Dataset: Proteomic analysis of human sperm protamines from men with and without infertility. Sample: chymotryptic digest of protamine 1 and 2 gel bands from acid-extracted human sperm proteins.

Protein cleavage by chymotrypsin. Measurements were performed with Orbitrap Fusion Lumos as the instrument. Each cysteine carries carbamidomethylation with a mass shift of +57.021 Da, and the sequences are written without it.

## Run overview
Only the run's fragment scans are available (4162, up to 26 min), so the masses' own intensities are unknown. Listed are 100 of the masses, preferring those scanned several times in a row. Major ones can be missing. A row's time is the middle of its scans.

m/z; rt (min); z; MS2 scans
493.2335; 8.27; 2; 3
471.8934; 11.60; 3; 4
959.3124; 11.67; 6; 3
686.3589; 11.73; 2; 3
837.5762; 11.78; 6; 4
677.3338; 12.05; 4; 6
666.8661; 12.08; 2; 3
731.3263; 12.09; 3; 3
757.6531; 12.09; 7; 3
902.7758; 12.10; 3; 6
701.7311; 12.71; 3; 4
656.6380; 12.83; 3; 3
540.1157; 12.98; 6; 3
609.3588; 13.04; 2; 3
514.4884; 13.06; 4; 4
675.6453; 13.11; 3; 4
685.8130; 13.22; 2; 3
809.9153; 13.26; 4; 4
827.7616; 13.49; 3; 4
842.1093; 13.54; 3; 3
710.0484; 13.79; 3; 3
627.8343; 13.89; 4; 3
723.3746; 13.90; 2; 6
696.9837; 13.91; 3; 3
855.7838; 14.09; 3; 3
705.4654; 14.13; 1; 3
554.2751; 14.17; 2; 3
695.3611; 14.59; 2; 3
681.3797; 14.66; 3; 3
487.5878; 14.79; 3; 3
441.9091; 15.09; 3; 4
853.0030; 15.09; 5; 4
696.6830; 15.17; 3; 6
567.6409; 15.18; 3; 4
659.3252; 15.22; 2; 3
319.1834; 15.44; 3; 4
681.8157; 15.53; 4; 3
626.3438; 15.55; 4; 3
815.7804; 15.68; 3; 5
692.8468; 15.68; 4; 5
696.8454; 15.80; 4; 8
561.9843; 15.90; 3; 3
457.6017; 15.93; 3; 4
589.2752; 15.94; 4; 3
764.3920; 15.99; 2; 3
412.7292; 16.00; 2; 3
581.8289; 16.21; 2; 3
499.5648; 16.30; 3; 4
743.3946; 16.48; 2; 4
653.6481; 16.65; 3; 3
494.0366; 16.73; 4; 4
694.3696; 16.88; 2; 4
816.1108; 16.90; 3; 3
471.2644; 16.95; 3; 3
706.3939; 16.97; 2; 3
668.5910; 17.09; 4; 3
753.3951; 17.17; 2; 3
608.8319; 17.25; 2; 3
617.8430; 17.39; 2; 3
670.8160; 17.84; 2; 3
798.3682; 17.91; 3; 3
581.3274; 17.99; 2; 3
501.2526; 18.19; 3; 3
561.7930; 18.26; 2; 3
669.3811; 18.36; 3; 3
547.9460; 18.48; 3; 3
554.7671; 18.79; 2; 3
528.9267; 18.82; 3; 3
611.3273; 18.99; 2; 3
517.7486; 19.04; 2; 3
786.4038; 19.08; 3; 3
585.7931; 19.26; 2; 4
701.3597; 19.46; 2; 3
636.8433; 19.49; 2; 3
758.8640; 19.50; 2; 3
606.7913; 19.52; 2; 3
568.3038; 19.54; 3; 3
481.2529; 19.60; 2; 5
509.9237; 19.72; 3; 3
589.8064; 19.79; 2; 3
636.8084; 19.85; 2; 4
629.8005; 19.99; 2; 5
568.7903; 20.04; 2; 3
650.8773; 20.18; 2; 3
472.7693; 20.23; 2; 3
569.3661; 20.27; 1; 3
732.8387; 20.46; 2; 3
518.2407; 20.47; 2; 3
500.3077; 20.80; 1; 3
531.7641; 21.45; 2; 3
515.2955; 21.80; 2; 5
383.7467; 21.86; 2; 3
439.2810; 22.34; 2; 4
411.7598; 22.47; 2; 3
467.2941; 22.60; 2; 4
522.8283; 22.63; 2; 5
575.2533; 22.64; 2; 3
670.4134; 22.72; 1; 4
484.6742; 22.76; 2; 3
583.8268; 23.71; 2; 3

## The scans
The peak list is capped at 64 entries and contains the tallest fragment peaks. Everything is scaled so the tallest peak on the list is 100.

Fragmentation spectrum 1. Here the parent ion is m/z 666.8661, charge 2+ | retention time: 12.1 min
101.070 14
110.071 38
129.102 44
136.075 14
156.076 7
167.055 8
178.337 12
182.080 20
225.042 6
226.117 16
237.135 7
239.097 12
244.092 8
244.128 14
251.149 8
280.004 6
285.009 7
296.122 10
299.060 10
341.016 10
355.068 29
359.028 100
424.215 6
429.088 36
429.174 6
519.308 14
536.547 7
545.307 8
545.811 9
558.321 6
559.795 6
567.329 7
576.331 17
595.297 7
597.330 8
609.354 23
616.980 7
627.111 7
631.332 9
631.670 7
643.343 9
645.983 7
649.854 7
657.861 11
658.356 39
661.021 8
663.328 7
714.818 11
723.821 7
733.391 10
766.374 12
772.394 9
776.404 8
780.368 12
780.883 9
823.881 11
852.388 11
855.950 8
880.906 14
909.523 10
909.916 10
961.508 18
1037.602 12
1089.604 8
Annotation: 182.080 y1 +Y; 296.122 y2 +N; 424.215 y3 +K; 961.508 y9; 1089.604 y10 +K; 545.307 y10++; 609.354 y11++ +K; 244.128 b2 +DK; 597.330 b6; 909.523 b9 +AIQ; 1037.602 b10 +K; 519.308 b10++; 576.331 b11++ +N; 226.117 b2-H2O; 567.329 b11-H2O++; 657.861 precursor-H2O++; 658.356 precursor-NH3++; 101.070 immonium Q; 136.075 immonium Y; 545.811 y10++ M+1
Sequences that fit:
  DKKGPAAIQKNY (0.99)
From: Keratin, type I cytoskeletal 9 (KRT9, P35527) (or a close relative), a common contaminant

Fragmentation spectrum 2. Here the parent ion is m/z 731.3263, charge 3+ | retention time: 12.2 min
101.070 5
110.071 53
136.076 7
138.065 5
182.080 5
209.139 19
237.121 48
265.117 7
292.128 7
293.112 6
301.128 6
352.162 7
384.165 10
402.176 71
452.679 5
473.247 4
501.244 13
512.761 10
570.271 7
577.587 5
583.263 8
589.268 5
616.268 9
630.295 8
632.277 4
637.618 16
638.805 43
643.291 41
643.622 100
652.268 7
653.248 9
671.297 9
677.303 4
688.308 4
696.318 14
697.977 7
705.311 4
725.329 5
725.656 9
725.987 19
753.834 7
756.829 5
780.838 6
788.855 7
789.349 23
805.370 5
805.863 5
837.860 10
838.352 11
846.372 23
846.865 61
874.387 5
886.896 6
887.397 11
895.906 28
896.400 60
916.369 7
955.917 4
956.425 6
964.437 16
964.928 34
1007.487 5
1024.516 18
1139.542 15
Annotation: 182.080 y1 +Y; 1024.516 y8; 512.761 y8++; 1139.542 y9 +D; 570.271 y9++; 638.805 y10++ +H; 696.318 y11++ +D; 788.855 y13++ +AN; 846.372 y14++ +D; 895.906 y15++ +V; 964.437 y16++ +H; 643.291 y16+++; 265.117 b2 +TY; 402.176 b3 +H; 501.244 b4 +V; 616.268 b5 +D; 916.369 b8 +AND; 292.128 y2-H2O; 293.112 y2-NH3; 1007.487 y8-NH3; 630.295 y10-NH3++; 837.860 y14-NH3++; 886.896 y15-H2O++; 887.397 y15-NH3++; 955.917 y16-NH3++; 384.165 b3-H2O; 237.121 a2; 473.247 a4; 725.329 precursor-H2O+++; 725.656 precursor-NH3+++; 301.128 int YH; 352.162 int HVD; 101.070 immonium Q; 110.071 immonium H; 136.076 immonium Y; 725.987 precursor-NH3+++ M+1; 896.400 y15++ M+1; 956.425 y16-NH3++ M+1
Sequences that fit:
  TYHVDANDHDQSRKSQQY (0.99)
From: Semenogelin-1 (SEMG1, P04279)

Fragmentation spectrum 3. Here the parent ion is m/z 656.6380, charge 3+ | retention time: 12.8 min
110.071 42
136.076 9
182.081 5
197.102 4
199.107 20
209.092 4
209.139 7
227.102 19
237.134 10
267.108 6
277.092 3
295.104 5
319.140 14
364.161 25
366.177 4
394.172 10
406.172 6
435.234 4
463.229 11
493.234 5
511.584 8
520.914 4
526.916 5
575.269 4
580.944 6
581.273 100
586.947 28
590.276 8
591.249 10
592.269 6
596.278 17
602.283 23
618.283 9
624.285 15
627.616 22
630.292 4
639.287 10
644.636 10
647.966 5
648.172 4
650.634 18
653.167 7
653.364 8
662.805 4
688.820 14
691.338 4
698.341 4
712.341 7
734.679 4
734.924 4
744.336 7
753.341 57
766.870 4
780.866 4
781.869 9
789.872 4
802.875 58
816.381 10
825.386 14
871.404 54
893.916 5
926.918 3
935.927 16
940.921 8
Annotation: 182.081 y1 +Y; 319.140 y2 +H; 406.172 y3 +S; 591.249 y5 +GQ; 493.234 y8++ +RTH; 639.287 y10++ +YE; 688.820 y11++ +V; 753.341 y12++ +E; 802.875 y13++ +V; 871.404 y14++ +H; 581.273 y14+++; 935.927 y15++ +E; 624.285 y15+++; 227.102 b2 +PE; 364.161 b3 +H; 463.229 b4 +V; 592.269 b5 +E; 691.338 b6 +V; 781.869 b13++; 825.386 b14++ +S; 893.916 b15++ +H; 744.336 y12-H2O++; 926.918 y15-H2O++; 209.092 b2-H2O; 816.381 b14-H2O++; 199.107 a2; 435.234 a4; 650.634 precursor-H2O+++; 209.139 int HV-CO; 237.134 int HV; 267.108 int EH; 366.177 int EHV; 110.071 immonium H; 136.076 immonium Y
Sequences that fit:
  PEHVEVYERTHGQSHY (0.99)
From: Protamine-2 (PRM2, P04554)

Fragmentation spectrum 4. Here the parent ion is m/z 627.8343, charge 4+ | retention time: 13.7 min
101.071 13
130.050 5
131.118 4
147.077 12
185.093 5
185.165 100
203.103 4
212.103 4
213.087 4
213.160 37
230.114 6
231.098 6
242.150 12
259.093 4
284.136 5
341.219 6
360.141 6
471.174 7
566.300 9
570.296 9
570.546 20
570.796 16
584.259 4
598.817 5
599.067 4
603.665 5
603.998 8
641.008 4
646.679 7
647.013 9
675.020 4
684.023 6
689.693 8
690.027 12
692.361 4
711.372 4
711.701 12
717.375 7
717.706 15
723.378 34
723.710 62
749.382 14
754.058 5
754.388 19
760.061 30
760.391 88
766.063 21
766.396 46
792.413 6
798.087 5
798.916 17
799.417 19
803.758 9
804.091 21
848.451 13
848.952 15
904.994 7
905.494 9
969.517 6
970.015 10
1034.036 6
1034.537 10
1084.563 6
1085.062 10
Annotation: 147.077 y1 +Q; 284.136 y2 +H; 692.361 y11++; 749.382 y12++ +N; 798.916 y13++ +V; 848.451 y14++ +V; 904.994 y15++ +L; 603.665 y15+++; 969.517 y16++ +E; 646.679 y16+++; 1034.036 y17++ +E; 689.693 y17+++; 1084.563 y18++ +T; 723.378 y18+++; 766.063 y19+++ +Q; 803.758 y20+++ +L; 213.160 b2 +VL; 341.219 b3 +Q; 130.050 y1-NH3; 185.165 a2; 360.141 int TEE; 101.071 immonium Q; 603.998 y15+++ M+1; 647.013 y16+++ M+1; 690.027 y17+++ M+1; 723.710 y18+++ M+1; 766.396 y19+++ M+1; 799.417 y13++ M+1; 804.091 y20+++ M+1; 848.952 y14++ M+1; 905.494 y15++ M+1; 970.015 y16++ M+1; 1034.537 y17++ M+1; 1085.062 y18++ M+1
Sequences that fit:
  VLQTEELVVNKQQRETKNSHQ (0.99)
From: Semenogelin-2 (SEMG2, Q02383)

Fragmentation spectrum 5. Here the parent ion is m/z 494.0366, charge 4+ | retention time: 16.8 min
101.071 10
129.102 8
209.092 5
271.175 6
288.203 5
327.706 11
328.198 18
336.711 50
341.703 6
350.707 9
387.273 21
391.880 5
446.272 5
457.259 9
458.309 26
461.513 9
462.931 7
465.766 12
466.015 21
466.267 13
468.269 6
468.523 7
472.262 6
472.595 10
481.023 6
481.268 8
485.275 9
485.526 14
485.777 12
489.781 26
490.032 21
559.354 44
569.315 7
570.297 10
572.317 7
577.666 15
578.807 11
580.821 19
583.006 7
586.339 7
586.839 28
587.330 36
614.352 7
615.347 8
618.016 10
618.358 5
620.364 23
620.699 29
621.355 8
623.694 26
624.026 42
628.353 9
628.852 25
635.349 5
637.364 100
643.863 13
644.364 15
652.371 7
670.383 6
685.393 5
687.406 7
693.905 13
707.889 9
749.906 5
Annotation: 288.203 y2 +RL; 387.273 y3 +V; 458.309 y4 +A; 559.354 y5 +T; 687.406 y6 +Q; 586.839 y10++; 637.364 y11++ +T; 693.905 y12++ +I; 577.666 y15+++ +RST; 620.364 y16+++ +K; 587.330 b5; 350.707 b6++ +I; 391.880 b10+++; 643.863 b11++ +I; 707.889 b12++ +Q; 472.262 b12+++; 271.175 y2-NH3; 670.383 y6-NH3; 628.353 y11-H2O++; 628.852 y11-NH3++; 685.393 y12-NH3++; 468.269 b4-H2O; 569.315 b5-H2O; 570.297 b5-NH3; 341.703 b6-H2O++; 578.807 b10-NH3++; 635.349 b11-NH3++; 749.906 b13-NH3++; 489.781 precursor-NH3++++; 101.071 immonium Q; 472.595 b12+++ M+1; 490.032 precursor-NH3++++ M+1; 620.699 y16+++ M+1; 644.364 b11++ M+1
Sequences that fit:
  NKRSTITSREIQTAVRL (0.99)
From: Histone H2B type 1-L (H2BC13, Q99880) (or a close relative)

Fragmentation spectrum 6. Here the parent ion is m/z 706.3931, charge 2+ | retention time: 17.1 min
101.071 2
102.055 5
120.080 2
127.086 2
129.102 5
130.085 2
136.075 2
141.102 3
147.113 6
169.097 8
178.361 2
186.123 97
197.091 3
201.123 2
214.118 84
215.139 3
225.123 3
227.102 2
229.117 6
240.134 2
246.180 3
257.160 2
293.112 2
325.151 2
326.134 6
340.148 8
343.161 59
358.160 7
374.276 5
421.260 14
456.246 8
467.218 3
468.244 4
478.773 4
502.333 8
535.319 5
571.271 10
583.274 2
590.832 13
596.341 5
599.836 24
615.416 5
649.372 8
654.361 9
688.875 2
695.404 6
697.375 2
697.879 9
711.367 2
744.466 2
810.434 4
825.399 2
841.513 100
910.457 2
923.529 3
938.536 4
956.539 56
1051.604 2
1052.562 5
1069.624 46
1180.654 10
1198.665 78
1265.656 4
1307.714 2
Annotation: 147.113 y1 +K; 246.180 y2 +V; 374.276 y3 +K; 502.333 y4 +Q; 615.416 y5 +I; 744.466 y6 +E; 841.513 y7 +P; 421.260 y7++; 956.539 y8 +D; 478.773 y8++; 1069.624 y9 +I; 535.319 y9++; 1198.665 y10 +E; 599.836 y10++; 649.372 y11++ +V; 214.118 b2 +NV; 343.161 b3 +E; 456.246 b4 +I; 571.271 b5 +D; 910.457 b8 +PEI; 129.102 y1-H2O; 130.085 y1-NH3; 938.536 y8-H2O; 1051.604 y9-H2O; 1180.654 y10-H2O; 590.832 y10-H2O++; 197.091 b2-NH3; 325.151 b3-H2O; 326.134 b3-NH3; 186.123 a2; 697.879 precursor-NH3++; 201.123 int VE-CO; 227.102 int PE; 229.117 int VE; 257.160 int QK; 340.148 int EID-H2O; 358.160 int EID; 468.244 int PEIQ; 596.341 int PEIQK; 695.404 int PEIQKV; 101.071 immonium Q; 102.055 immonium E
Sequences that fit:
  NVEIDPEIQKVK (0.99)
From: Keratin, type II cytoskeletal 1 (KRT1, P04264) (or a close relative), a common contaminant

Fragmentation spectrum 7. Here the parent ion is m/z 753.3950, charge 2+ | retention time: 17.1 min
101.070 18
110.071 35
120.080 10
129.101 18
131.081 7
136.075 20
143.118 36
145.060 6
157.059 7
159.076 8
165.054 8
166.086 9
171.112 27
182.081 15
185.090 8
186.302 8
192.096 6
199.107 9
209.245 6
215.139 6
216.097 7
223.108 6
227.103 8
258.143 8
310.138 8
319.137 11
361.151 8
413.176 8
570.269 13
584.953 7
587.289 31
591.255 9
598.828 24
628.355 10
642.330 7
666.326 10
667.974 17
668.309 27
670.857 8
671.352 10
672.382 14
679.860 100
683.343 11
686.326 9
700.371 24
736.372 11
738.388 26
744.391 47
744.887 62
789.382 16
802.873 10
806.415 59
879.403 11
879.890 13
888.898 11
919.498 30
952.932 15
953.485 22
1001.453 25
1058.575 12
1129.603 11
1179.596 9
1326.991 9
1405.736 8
Annotation: 166.086 y1 +F; 223.108 y2 +G; 310.138 y3 +S; 806.415 y8; 919.498 y9 +L; 159.076 b2 +SA; 587.289 b6; 700.371 b7 +L; 598.828 b12++; 670.857 b14++ +SG; 789.382 y8-NH3; 1058.575 y10-NH3; 1129.603 y11-NH3; 413.176 b5-H2O; 570.269 b6-NH3; 683.343 b7-NH3; 131.081 a2; 672.382 a7; 744.391 precursor-H2O++; 744.887 precursor-NH3++; 120.080 immonium F
Sequences that fit:
  SANSARLPGVSRSGF (0.90)
From: Keratin, type II cytoskeletal 6A (KRT6A, P02538) (or a close relative), a common contaminant

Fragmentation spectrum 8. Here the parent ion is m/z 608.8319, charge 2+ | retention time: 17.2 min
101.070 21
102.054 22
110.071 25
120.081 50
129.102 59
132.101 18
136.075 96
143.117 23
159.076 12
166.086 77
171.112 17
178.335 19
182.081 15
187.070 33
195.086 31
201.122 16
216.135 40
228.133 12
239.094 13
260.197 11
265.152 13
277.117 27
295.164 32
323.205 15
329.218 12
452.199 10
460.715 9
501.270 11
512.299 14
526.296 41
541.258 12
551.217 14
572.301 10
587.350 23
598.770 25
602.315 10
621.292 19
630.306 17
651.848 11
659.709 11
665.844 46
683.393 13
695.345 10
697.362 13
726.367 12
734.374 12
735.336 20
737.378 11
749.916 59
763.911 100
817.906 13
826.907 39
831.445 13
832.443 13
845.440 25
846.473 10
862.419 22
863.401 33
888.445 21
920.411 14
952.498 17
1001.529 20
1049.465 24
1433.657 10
Annotation: 166.086 y1 +F; 265.152 y2 +V; 587.350 y5 +PPK; 888.445 y8 +GDE; 1001.529 y9 +I; 216.135 b2 +SK; 329.218 b3 +I; 501.270 b5 +GD; 630.306 b6 +E; 952.498 b9 +PPK; 526.296 b10++ +V; 602.315 a6; 323.205 int PPK; 102.054 immonium E; 120.081 immonium F
Sequences that fit:
  SKIGDEPPKVF (0.99)
From: Myeloid leukemia factor 1 (MLF1, P58340)

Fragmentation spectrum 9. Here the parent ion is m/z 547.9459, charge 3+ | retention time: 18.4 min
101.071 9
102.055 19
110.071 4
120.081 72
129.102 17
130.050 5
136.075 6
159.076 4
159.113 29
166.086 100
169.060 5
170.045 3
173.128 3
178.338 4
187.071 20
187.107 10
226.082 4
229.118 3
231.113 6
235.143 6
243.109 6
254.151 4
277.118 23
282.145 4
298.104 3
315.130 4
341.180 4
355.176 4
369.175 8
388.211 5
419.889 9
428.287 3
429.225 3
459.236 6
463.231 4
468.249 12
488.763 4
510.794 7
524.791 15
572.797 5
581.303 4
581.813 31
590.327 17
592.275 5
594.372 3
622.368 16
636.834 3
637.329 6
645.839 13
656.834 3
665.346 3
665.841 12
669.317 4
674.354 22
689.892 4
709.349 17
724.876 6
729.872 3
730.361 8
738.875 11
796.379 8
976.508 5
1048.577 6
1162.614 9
Annotation: 166.086 y1 +F; 187.107 b2 +SV; 428.287 b4 +KL; 622.368 b6 +GH; 468.249 b9++ +PDT; 1048.577 b10 +L; 524.791 b10++; 1162.614 b11 +N; 581.813 b11++; 645.839 b12++ +Q; 674.354 b13++ +G; 738.875 b14++ +E; 277.118 y2-H2O; 636.834 b12-H2O++; 637.329 b12-NH3++; 665.346 b13-H2O++; 665.841 b13-NH3++; 729.872 b14-H2O++; 730.361 b14-NH3++; 159.113 a2; 594.372 a6; 159.076 int GE-CO; 169.060 int GE-H2O; 187.071 int GE; 243.109 int NQ; 315.130 int QGE; 669.317 int PDTLNQ; 101.071 immonium Q; 102.055 immonium E; 110.071 immonium H; 120.081 immonium F
Sequences that fit:
  SVKLGHPDTLNQGEF (0.99)
From: Protein S100-A9 (S100A9, P06702)

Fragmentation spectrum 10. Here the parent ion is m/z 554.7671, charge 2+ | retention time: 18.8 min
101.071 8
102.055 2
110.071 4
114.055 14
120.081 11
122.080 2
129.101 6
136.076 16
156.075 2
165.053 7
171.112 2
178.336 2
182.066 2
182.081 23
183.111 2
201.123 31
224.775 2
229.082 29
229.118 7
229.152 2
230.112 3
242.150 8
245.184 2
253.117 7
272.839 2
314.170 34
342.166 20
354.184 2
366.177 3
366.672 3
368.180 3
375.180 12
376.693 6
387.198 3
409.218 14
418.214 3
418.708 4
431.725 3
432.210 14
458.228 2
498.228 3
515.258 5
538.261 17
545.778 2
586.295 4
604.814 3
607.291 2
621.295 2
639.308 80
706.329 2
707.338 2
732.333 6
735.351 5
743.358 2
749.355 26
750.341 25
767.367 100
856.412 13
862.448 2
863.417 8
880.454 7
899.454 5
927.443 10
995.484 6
Annotation: 182.081 y1 +Y; 253.117 y2 +A; 409.218 y3 +R; 538.261 y4 +E; 639.308 y5 +T; 767.367 y6 +Q; 880.454 y7 +I; 995.484 y8 +D; 114.055 b1 +(ac)-A; 229.082 b2 +D; 342.166 b3 +I; 856.412 b7; 927.443 b8 +A; 621.295 y5-H2O; 749.355 y6-H2O; 750.341 y6-NH3; 375.180 y6-H2O++; 862.448 y7-H2O; 863.417 y7-NH3; 431.725 y7-H2O++; 314.170 a3; 899.454 a8; 201.123 int DI-CO; 229.118 int DI; 230.112 int QT; 242.150 int IQ; 387.198 int TER; 515.258 int QTER; 101.071 immonium Q; 102.055 immonium E; 136.076 immonium Y
Sequences that fit:
  (ac)-ADIQTERAY (0.99)
From: Small ribosomal subunit protein uS17 (RPS11, P62280)

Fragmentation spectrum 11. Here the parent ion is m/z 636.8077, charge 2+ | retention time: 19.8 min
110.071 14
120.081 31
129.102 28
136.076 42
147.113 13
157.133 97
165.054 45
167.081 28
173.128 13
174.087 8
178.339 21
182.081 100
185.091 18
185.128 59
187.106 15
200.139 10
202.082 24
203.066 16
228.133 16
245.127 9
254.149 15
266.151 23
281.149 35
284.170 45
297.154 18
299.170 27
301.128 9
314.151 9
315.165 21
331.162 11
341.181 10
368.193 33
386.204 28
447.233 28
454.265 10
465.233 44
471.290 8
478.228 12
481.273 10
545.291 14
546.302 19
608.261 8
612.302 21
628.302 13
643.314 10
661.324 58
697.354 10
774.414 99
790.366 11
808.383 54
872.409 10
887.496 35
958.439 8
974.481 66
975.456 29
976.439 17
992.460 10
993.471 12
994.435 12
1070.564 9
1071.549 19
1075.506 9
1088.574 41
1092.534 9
Annotation: 182.081 y1 +Y; 281.149 y2 +V; 465.233 y4 +PS; 612.302 y5 +F; 203.066 b2 +SD; 331.162 b3 +K; 808.383 b7; 992.460 b9 +PS; 790.366 b7-H2O; 478.228 int TTQF; 120.081 immonium F; 136.076 immonium Y
Sequences that fit:
  SDKTTQFPSVY (0.99)
From: Isoform 3 of Calcium-binding tyrosine phosphorylation-regulated protein (CABYR, O75952-3) (or a close relative)

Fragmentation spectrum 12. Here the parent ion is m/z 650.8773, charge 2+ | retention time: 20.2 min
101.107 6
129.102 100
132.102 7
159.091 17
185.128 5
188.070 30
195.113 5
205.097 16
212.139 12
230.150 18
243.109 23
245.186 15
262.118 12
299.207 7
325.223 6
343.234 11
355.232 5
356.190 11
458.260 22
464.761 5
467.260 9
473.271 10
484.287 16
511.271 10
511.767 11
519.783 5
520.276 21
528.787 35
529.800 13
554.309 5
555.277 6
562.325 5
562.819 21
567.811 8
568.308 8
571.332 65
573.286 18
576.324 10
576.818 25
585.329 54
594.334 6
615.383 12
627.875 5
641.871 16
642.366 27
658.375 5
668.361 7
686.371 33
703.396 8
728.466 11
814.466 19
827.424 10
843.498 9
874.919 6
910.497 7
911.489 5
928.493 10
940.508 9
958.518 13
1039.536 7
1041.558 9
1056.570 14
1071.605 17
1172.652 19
Annotation: 132.102 y1 +L; 245.186 y2 +I; 615.383 y5 +KNQ; 728.466 y6 +L; 843.498 y7 +D; 958.518 y8 +D; 1071.605 y9 +I; 1172.652 y10 +T; 230.150 b2 +KT; 343.234 b3 +I; 458.260 b4 +D; 573.286 b5 +D; 686.371 b6 +L; 814.466 b7 +K; 464.761 b8++ +N; 1056.570 b9 +Q; 528.787 b9++; 585.329 b10++ +I; 355.232 y3-H2O; 940.508 y8-H2O; 212.139 b2-H2O; 325.223 b3-H2O; 555.277 b5-H2O; 668.361 b6-H2O; 910.497 b8-H2O; 911.489 b8-NH3; 1039.536 b9-NH3; 519.783 b9-H2O++; 520.276 b9-NH3++; 576.324 b10-H2O++; 576.818 b10-NH3++; 101.107 a1; 658.375 a6; 641.871 precursor-H2O++; 642.366 precursor-NH3++; 243.109 int NQ; 356.190 int NQI; 484.287 int LKNQ
Sequences that fit:
  KTIDDLKNQIL (0.99)
From: Keratin, type I cytoskeletal 10 (KRT10, P13645) (or a close relative), a common contaminant

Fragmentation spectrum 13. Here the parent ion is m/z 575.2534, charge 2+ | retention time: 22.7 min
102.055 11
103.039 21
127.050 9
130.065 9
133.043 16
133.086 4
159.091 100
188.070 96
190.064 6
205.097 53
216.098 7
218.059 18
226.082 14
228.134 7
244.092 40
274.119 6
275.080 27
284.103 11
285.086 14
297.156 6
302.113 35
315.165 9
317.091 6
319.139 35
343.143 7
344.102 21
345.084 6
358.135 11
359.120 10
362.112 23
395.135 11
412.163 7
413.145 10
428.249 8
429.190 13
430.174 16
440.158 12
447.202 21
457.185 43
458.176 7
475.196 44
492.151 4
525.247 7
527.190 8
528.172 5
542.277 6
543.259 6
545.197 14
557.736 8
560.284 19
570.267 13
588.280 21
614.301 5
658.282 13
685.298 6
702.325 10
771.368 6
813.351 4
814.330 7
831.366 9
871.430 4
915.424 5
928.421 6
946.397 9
Annotation: 205.097 y1 +W; 319.139 y2 +N; 218.059 b2 +CG; 275.080 b3 +G; 362.112 b4 +S; 475.196 b5 +L; 588.280 b6 +I; 702.325 b7 +N; 831.366 b8 +E; 302.113 y2-NH3; 430.174 y3-H2O; 545.197 y4-NH3; 658.282 y5-NH3; 771.368 y6-NH3; 915.424 y8-NH3; 344.102 b4-H2O; 457.185 b5-H2O; 570.267 b6-H2O; 685.298 b7-NH3; 813.351 b8-H2O; 133.043 a1; 190.064 a2; 447.202 a5; 560.284 a6; 216.098 int NE-CO; 226.082 int NE-H2O; 228.134 int IN; 244.092 int NE; 315.165 int GGSL; 358.135 int NEN; 428.249 int SLIN; 102.055 immonium E; 159.091 immonium W
Sequences that fit:
  CGGSLINENW (0.99)
From: Chymotrypsinogen A (P00766, Bos taurus), a common contaminant

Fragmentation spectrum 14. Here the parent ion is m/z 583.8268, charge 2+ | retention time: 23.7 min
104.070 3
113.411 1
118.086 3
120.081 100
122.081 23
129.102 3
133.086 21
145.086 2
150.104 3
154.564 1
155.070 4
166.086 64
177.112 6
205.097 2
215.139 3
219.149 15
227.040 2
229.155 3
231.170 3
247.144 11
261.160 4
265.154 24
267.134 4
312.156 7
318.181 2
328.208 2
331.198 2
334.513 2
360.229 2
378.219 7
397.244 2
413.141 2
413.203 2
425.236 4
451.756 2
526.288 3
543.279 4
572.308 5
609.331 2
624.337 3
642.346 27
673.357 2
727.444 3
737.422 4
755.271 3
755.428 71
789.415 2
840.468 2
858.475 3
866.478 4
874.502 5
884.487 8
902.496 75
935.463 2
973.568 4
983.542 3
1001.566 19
Annotation: 166.086 y1 +F; 265.154 y2 +V; 331.198 b3 +KTT; 543.279 b5 +PD; 642.346 b6 +V; 755.428 b7 +I; 378.219 b7++; 902.496 b8 +F; 451.756 b8++; 1001.566 b9 +V; 247.144 y2-H2O; 624.337 b6-H2O; 737.422 b7-H2O; 884.487 b8-H2O; 874.502 a8; 973.568 a9; 261.160 int IF; 312.156 int PDV; 360.229 int VIF; 413.203 int TPDV; 572.308 int PDVIF; 120.081 immonium F
Sequences that fit:
  KTTPDVIFVF (0.99)
From: Small ribosomal subunit protein eS24 (RPS24, P62847)

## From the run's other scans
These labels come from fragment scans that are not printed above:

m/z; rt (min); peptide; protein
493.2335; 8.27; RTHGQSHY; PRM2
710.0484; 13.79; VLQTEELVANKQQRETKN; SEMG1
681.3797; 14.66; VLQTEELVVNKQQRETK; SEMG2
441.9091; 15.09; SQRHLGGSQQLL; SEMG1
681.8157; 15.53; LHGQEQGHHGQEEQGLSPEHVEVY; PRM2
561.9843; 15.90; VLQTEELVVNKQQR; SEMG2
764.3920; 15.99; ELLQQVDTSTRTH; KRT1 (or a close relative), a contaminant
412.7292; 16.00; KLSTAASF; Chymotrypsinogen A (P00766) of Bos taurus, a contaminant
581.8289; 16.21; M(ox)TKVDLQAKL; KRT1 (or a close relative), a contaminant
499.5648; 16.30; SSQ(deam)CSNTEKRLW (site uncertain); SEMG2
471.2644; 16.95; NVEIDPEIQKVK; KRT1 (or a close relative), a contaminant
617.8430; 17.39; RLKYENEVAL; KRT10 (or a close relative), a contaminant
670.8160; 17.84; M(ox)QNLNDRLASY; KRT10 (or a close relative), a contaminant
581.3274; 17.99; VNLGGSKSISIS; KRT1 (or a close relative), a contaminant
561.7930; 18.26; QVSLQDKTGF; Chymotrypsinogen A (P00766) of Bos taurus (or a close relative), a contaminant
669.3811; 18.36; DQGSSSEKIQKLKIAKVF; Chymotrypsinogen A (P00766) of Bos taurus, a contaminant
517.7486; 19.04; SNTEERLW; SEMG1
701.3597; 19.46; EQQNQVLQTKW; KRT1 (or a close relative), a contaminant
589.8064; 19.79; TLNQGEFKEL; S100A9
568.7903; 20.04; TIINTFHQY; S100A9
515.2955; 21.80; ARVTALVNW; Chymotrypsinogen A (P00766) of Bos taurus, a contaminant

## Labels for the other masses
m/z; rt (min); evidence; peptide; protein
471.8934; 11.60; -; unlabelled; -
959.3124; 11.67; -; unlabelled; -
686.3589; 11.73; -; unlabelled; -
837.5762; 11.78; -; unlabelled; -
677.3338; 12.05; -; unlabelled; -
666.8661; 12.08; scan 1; DKKGPAAIQKNY; KRT9 (or a close relative), a contaminant
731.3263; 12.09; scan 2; TYHVDANDHDQSRKSQQY; SEMG1
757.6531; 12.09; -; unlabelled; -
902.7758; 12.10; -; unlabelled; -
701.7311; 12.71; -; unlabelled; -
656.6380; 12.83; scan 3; PEHVEVYERTHGQSHY; PRM2
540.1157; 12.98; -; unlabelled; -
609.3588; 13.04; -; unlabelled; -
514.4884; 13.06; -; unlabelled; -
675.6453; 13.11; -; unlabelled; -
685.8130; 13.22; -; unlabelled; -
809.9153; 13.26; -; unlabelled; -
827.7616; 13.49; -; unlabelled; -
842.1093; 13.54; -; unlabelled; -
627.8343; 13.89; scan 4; VLQTEELVVNKQQRETKNSHQ; SEMG2
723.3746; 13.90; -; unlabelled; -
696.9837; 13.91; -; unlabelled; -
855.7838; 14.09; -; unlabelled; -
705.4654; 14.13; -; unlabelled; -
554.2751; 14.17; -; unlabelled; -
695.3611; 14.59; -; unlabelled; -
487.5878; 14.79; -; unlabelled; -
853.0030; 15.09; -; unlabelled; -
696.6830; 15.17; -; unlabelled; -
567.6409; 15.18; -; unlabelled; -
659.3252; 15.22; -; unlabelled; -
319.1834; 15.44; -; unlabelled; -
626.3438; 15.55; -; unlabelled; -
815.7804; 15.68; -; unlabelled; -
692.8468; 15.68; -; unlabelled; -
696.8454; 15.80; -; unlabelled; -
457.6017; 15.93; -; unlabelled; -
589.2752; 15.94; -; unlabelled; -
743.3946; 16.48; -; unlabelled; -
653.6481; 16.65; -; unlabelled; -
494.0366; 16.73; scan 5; NKRSTITSREIQTAVRL; H2BC13 (or a close relative)
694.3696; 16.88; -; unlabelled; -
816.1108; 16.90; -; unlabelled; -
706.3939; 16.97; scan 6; NVEIDPEIQKVK; KRT1 (or a close relative), a contaminant
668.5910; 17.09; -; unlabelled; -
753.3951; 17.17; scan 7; SANSARLPGVSRSGF; KRT6A (or a close relative), a contaminant
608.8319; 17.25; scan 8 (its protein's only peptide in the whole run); SKIGDEPPKVF; MLF1 (rests on one peptide)
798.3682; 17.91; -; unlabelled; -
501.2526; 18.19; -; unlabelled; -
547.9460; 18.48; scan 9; SVKLGHPDTLNQGEF; S100A9
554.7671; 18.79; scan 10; (ac)-ADIQTERAY; RPS11
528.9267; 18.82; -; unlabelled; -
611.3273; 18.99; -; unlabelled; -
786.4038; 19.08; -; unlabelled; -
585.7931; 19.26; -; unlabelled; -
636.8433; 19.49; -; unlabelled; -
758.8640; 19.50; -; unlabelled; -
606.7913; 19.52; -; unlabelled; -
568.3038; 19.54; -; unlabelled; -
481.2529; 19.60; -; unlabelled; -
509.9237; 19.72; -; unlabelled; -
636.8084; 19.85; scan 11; SDKTTQFPSVY; CABYR (or a close relative)
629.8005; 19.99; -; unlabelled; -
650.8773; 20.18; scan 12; KTIDDLKNQIL; KRT10 (or a close relative), a contaminant
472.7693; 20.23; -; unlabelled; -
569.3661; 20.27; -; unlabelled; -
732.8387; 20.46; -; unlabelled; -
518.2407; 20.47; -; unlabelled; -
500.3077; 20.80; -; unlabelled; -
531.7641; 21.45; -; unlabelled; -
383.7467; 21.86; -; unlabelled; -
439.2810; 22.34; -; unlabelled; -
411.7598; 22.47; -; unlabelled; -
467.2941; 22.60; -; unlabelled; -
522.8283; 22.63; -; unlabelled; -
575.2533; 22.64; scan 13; CGGSLINENW; Chymotrypsinogen A (P00766) of Bos taurus, a contaminant
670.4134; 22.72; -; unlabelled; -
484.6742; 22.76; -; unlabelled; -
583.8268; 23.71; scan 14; KTTPDVIFVF; RPS24

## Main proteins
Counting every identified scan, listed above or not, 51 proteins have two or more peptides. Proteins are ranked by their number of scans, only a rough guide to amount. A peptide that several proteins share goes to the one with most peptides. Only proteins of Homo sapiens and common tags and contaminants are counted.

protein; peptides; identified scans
Semenogelin-1 (SEMG1, P04279); 99; 236
Semenogelin-2 (SEMG2, Q02383); 62; 175
Keratin, type II cytoskeletal 1 (KRT1, P04264), a common contaminant; 66; 103
Keratin, type I cytoskeletal 10 (KRT10, P13645), a common contaminant; 66; 101
Chymotrypsinogen A (P00766, Bos taurus), a common contaminant; 62; 90
Protamine-2 (PRM2, P04554); 29; 67
Keratin, type II cytoskeletal 2 epidermal (KRT2, P35908), a common contaminant; 32; 44
Histone H2B type 1-A (H2BC1, Q96A08); 20; 37
Keratin, type I cytoskeletal 9 (KRT9, P35527), a common contaminant; 22; 28
Protein S100-A9 (S100A9, P06702); 9; 20
Histone H2A type 1-A (H2AC1, Q96QV6); 12; 19
Histone H4 (H4C1, P62805); 9; 16
Cystatin-B (CSTB, P04080); 7; 15
Keratin, type II cytoskeletal 5 (KRT5, P13647), a common contaminant; 13; 14
Histone H3.1 (H3C1, P68431) (or a close relative); 9; 13
Keratin, type II cytoskeletal 6A (KRT6A, P02538) (or a close relative), a common contaminant; 7; 12
Heat shock protein beta-1 (HSPB1, P04792); 4; 8
Isoform 3 of Calcium-binding tyrosine phosphorylation-regulated protein (CABYR, O75952-3) (or a close relative); 4; 8
Keratin, type I cytoskeletal 14 (KRT14, P02533), a common contaminant; 6; 7
Histone H2B type 1-L (H2BC13, Q99880) (or a close relative); 3; 7
Testis-specific H1 histone (H1-7, Q75WM6); 6; 6
Small ribosomal subunit protein uS17 (RPS11, P62280); 5; 6
Phospholipase A2, membrane associated (PLA2G2A, P14555); 5; 5
Histone H2A type 1-C (H2AC6, Q93077) (or a close relative); 4; 5
Galectin-7 (LGALS7, P47929); 4; 5
Large ribosomal subunit protein eL13 (RPL13, P26373); 4; 5
Pepsin A (PGA, P00791, Sus scrofa), a common contaminant; 4; 5
Large ribosomal subunit protein eL28 (RPL28, P46779); 3; 5
Elongation factor 1-alpha 1 (EEF1A1, P68104) (or a close relative); 4; 4
Keratin, type II cytoskeletal 4 (KRT4, P19013), a common contaminant; 4; 4
Large ribosomal subunit protein eL21 (RPL21, P46778); 3; 4
Large ribosomal subunit protein uL4 (RPL4, P36578); 3; 4
Histone H2A.Z (H2AZ1, P0C0S5) (or a close relative); 2; 4
Small ribosomal subunit protein uS19 (RPS15, P62841); 2; 4
Keratin, type I cytoskeletal 17 (KRT17, Q04695), a common contaminant; 3; 3
Filaggrin-2 (FLG2, Q5D862), a common contaminant; 3; 3
Large ribosomal subunit protein eL31 (RPL31, P62899); 2; 3
Large ribosomal subunit protein uL24 (RPL26, P61254) (or a close relative); 2; 3
Large ribosomal subunit protein eL36 (RPL36, Q9Y3U8); 2; 2
Heat shock-related 70 kDa protein 2 (HSPA2, P54652); 2; 2
Large ribosomal subunit protein uL2 (RPL8, P62917); 2; 2
Cilia- and flagella-associated protein 276 (CFAP276, Q5T5A4); 2; 2
Desmocollin-1 (DSC1, Q08554), a common contaminant; 2; 2
Lysozyme C (LYZ, P61626); 2; 2
Peptidyl-prolyl cis-trans isomerase A (PPIA, P62937); 2; 2
Cathelicidin antimicrobial peptide (CAMP, P49913); 2; 2
Adenosine 5'-monophosphoramidase HINT1 (HINT1, P49773); 2; 2
Small ribosomal subunit protein eS24 (RPS24, P62847); 2; 2
Protein Flattop (CFAP126, Q5VTH2); 2; 2
Phospholipid hydroperoxide glutathione peroxidase GPX4 (GPX4, P36969); 2; 2
Arginase-1 (ARG1, P05089); 2; 2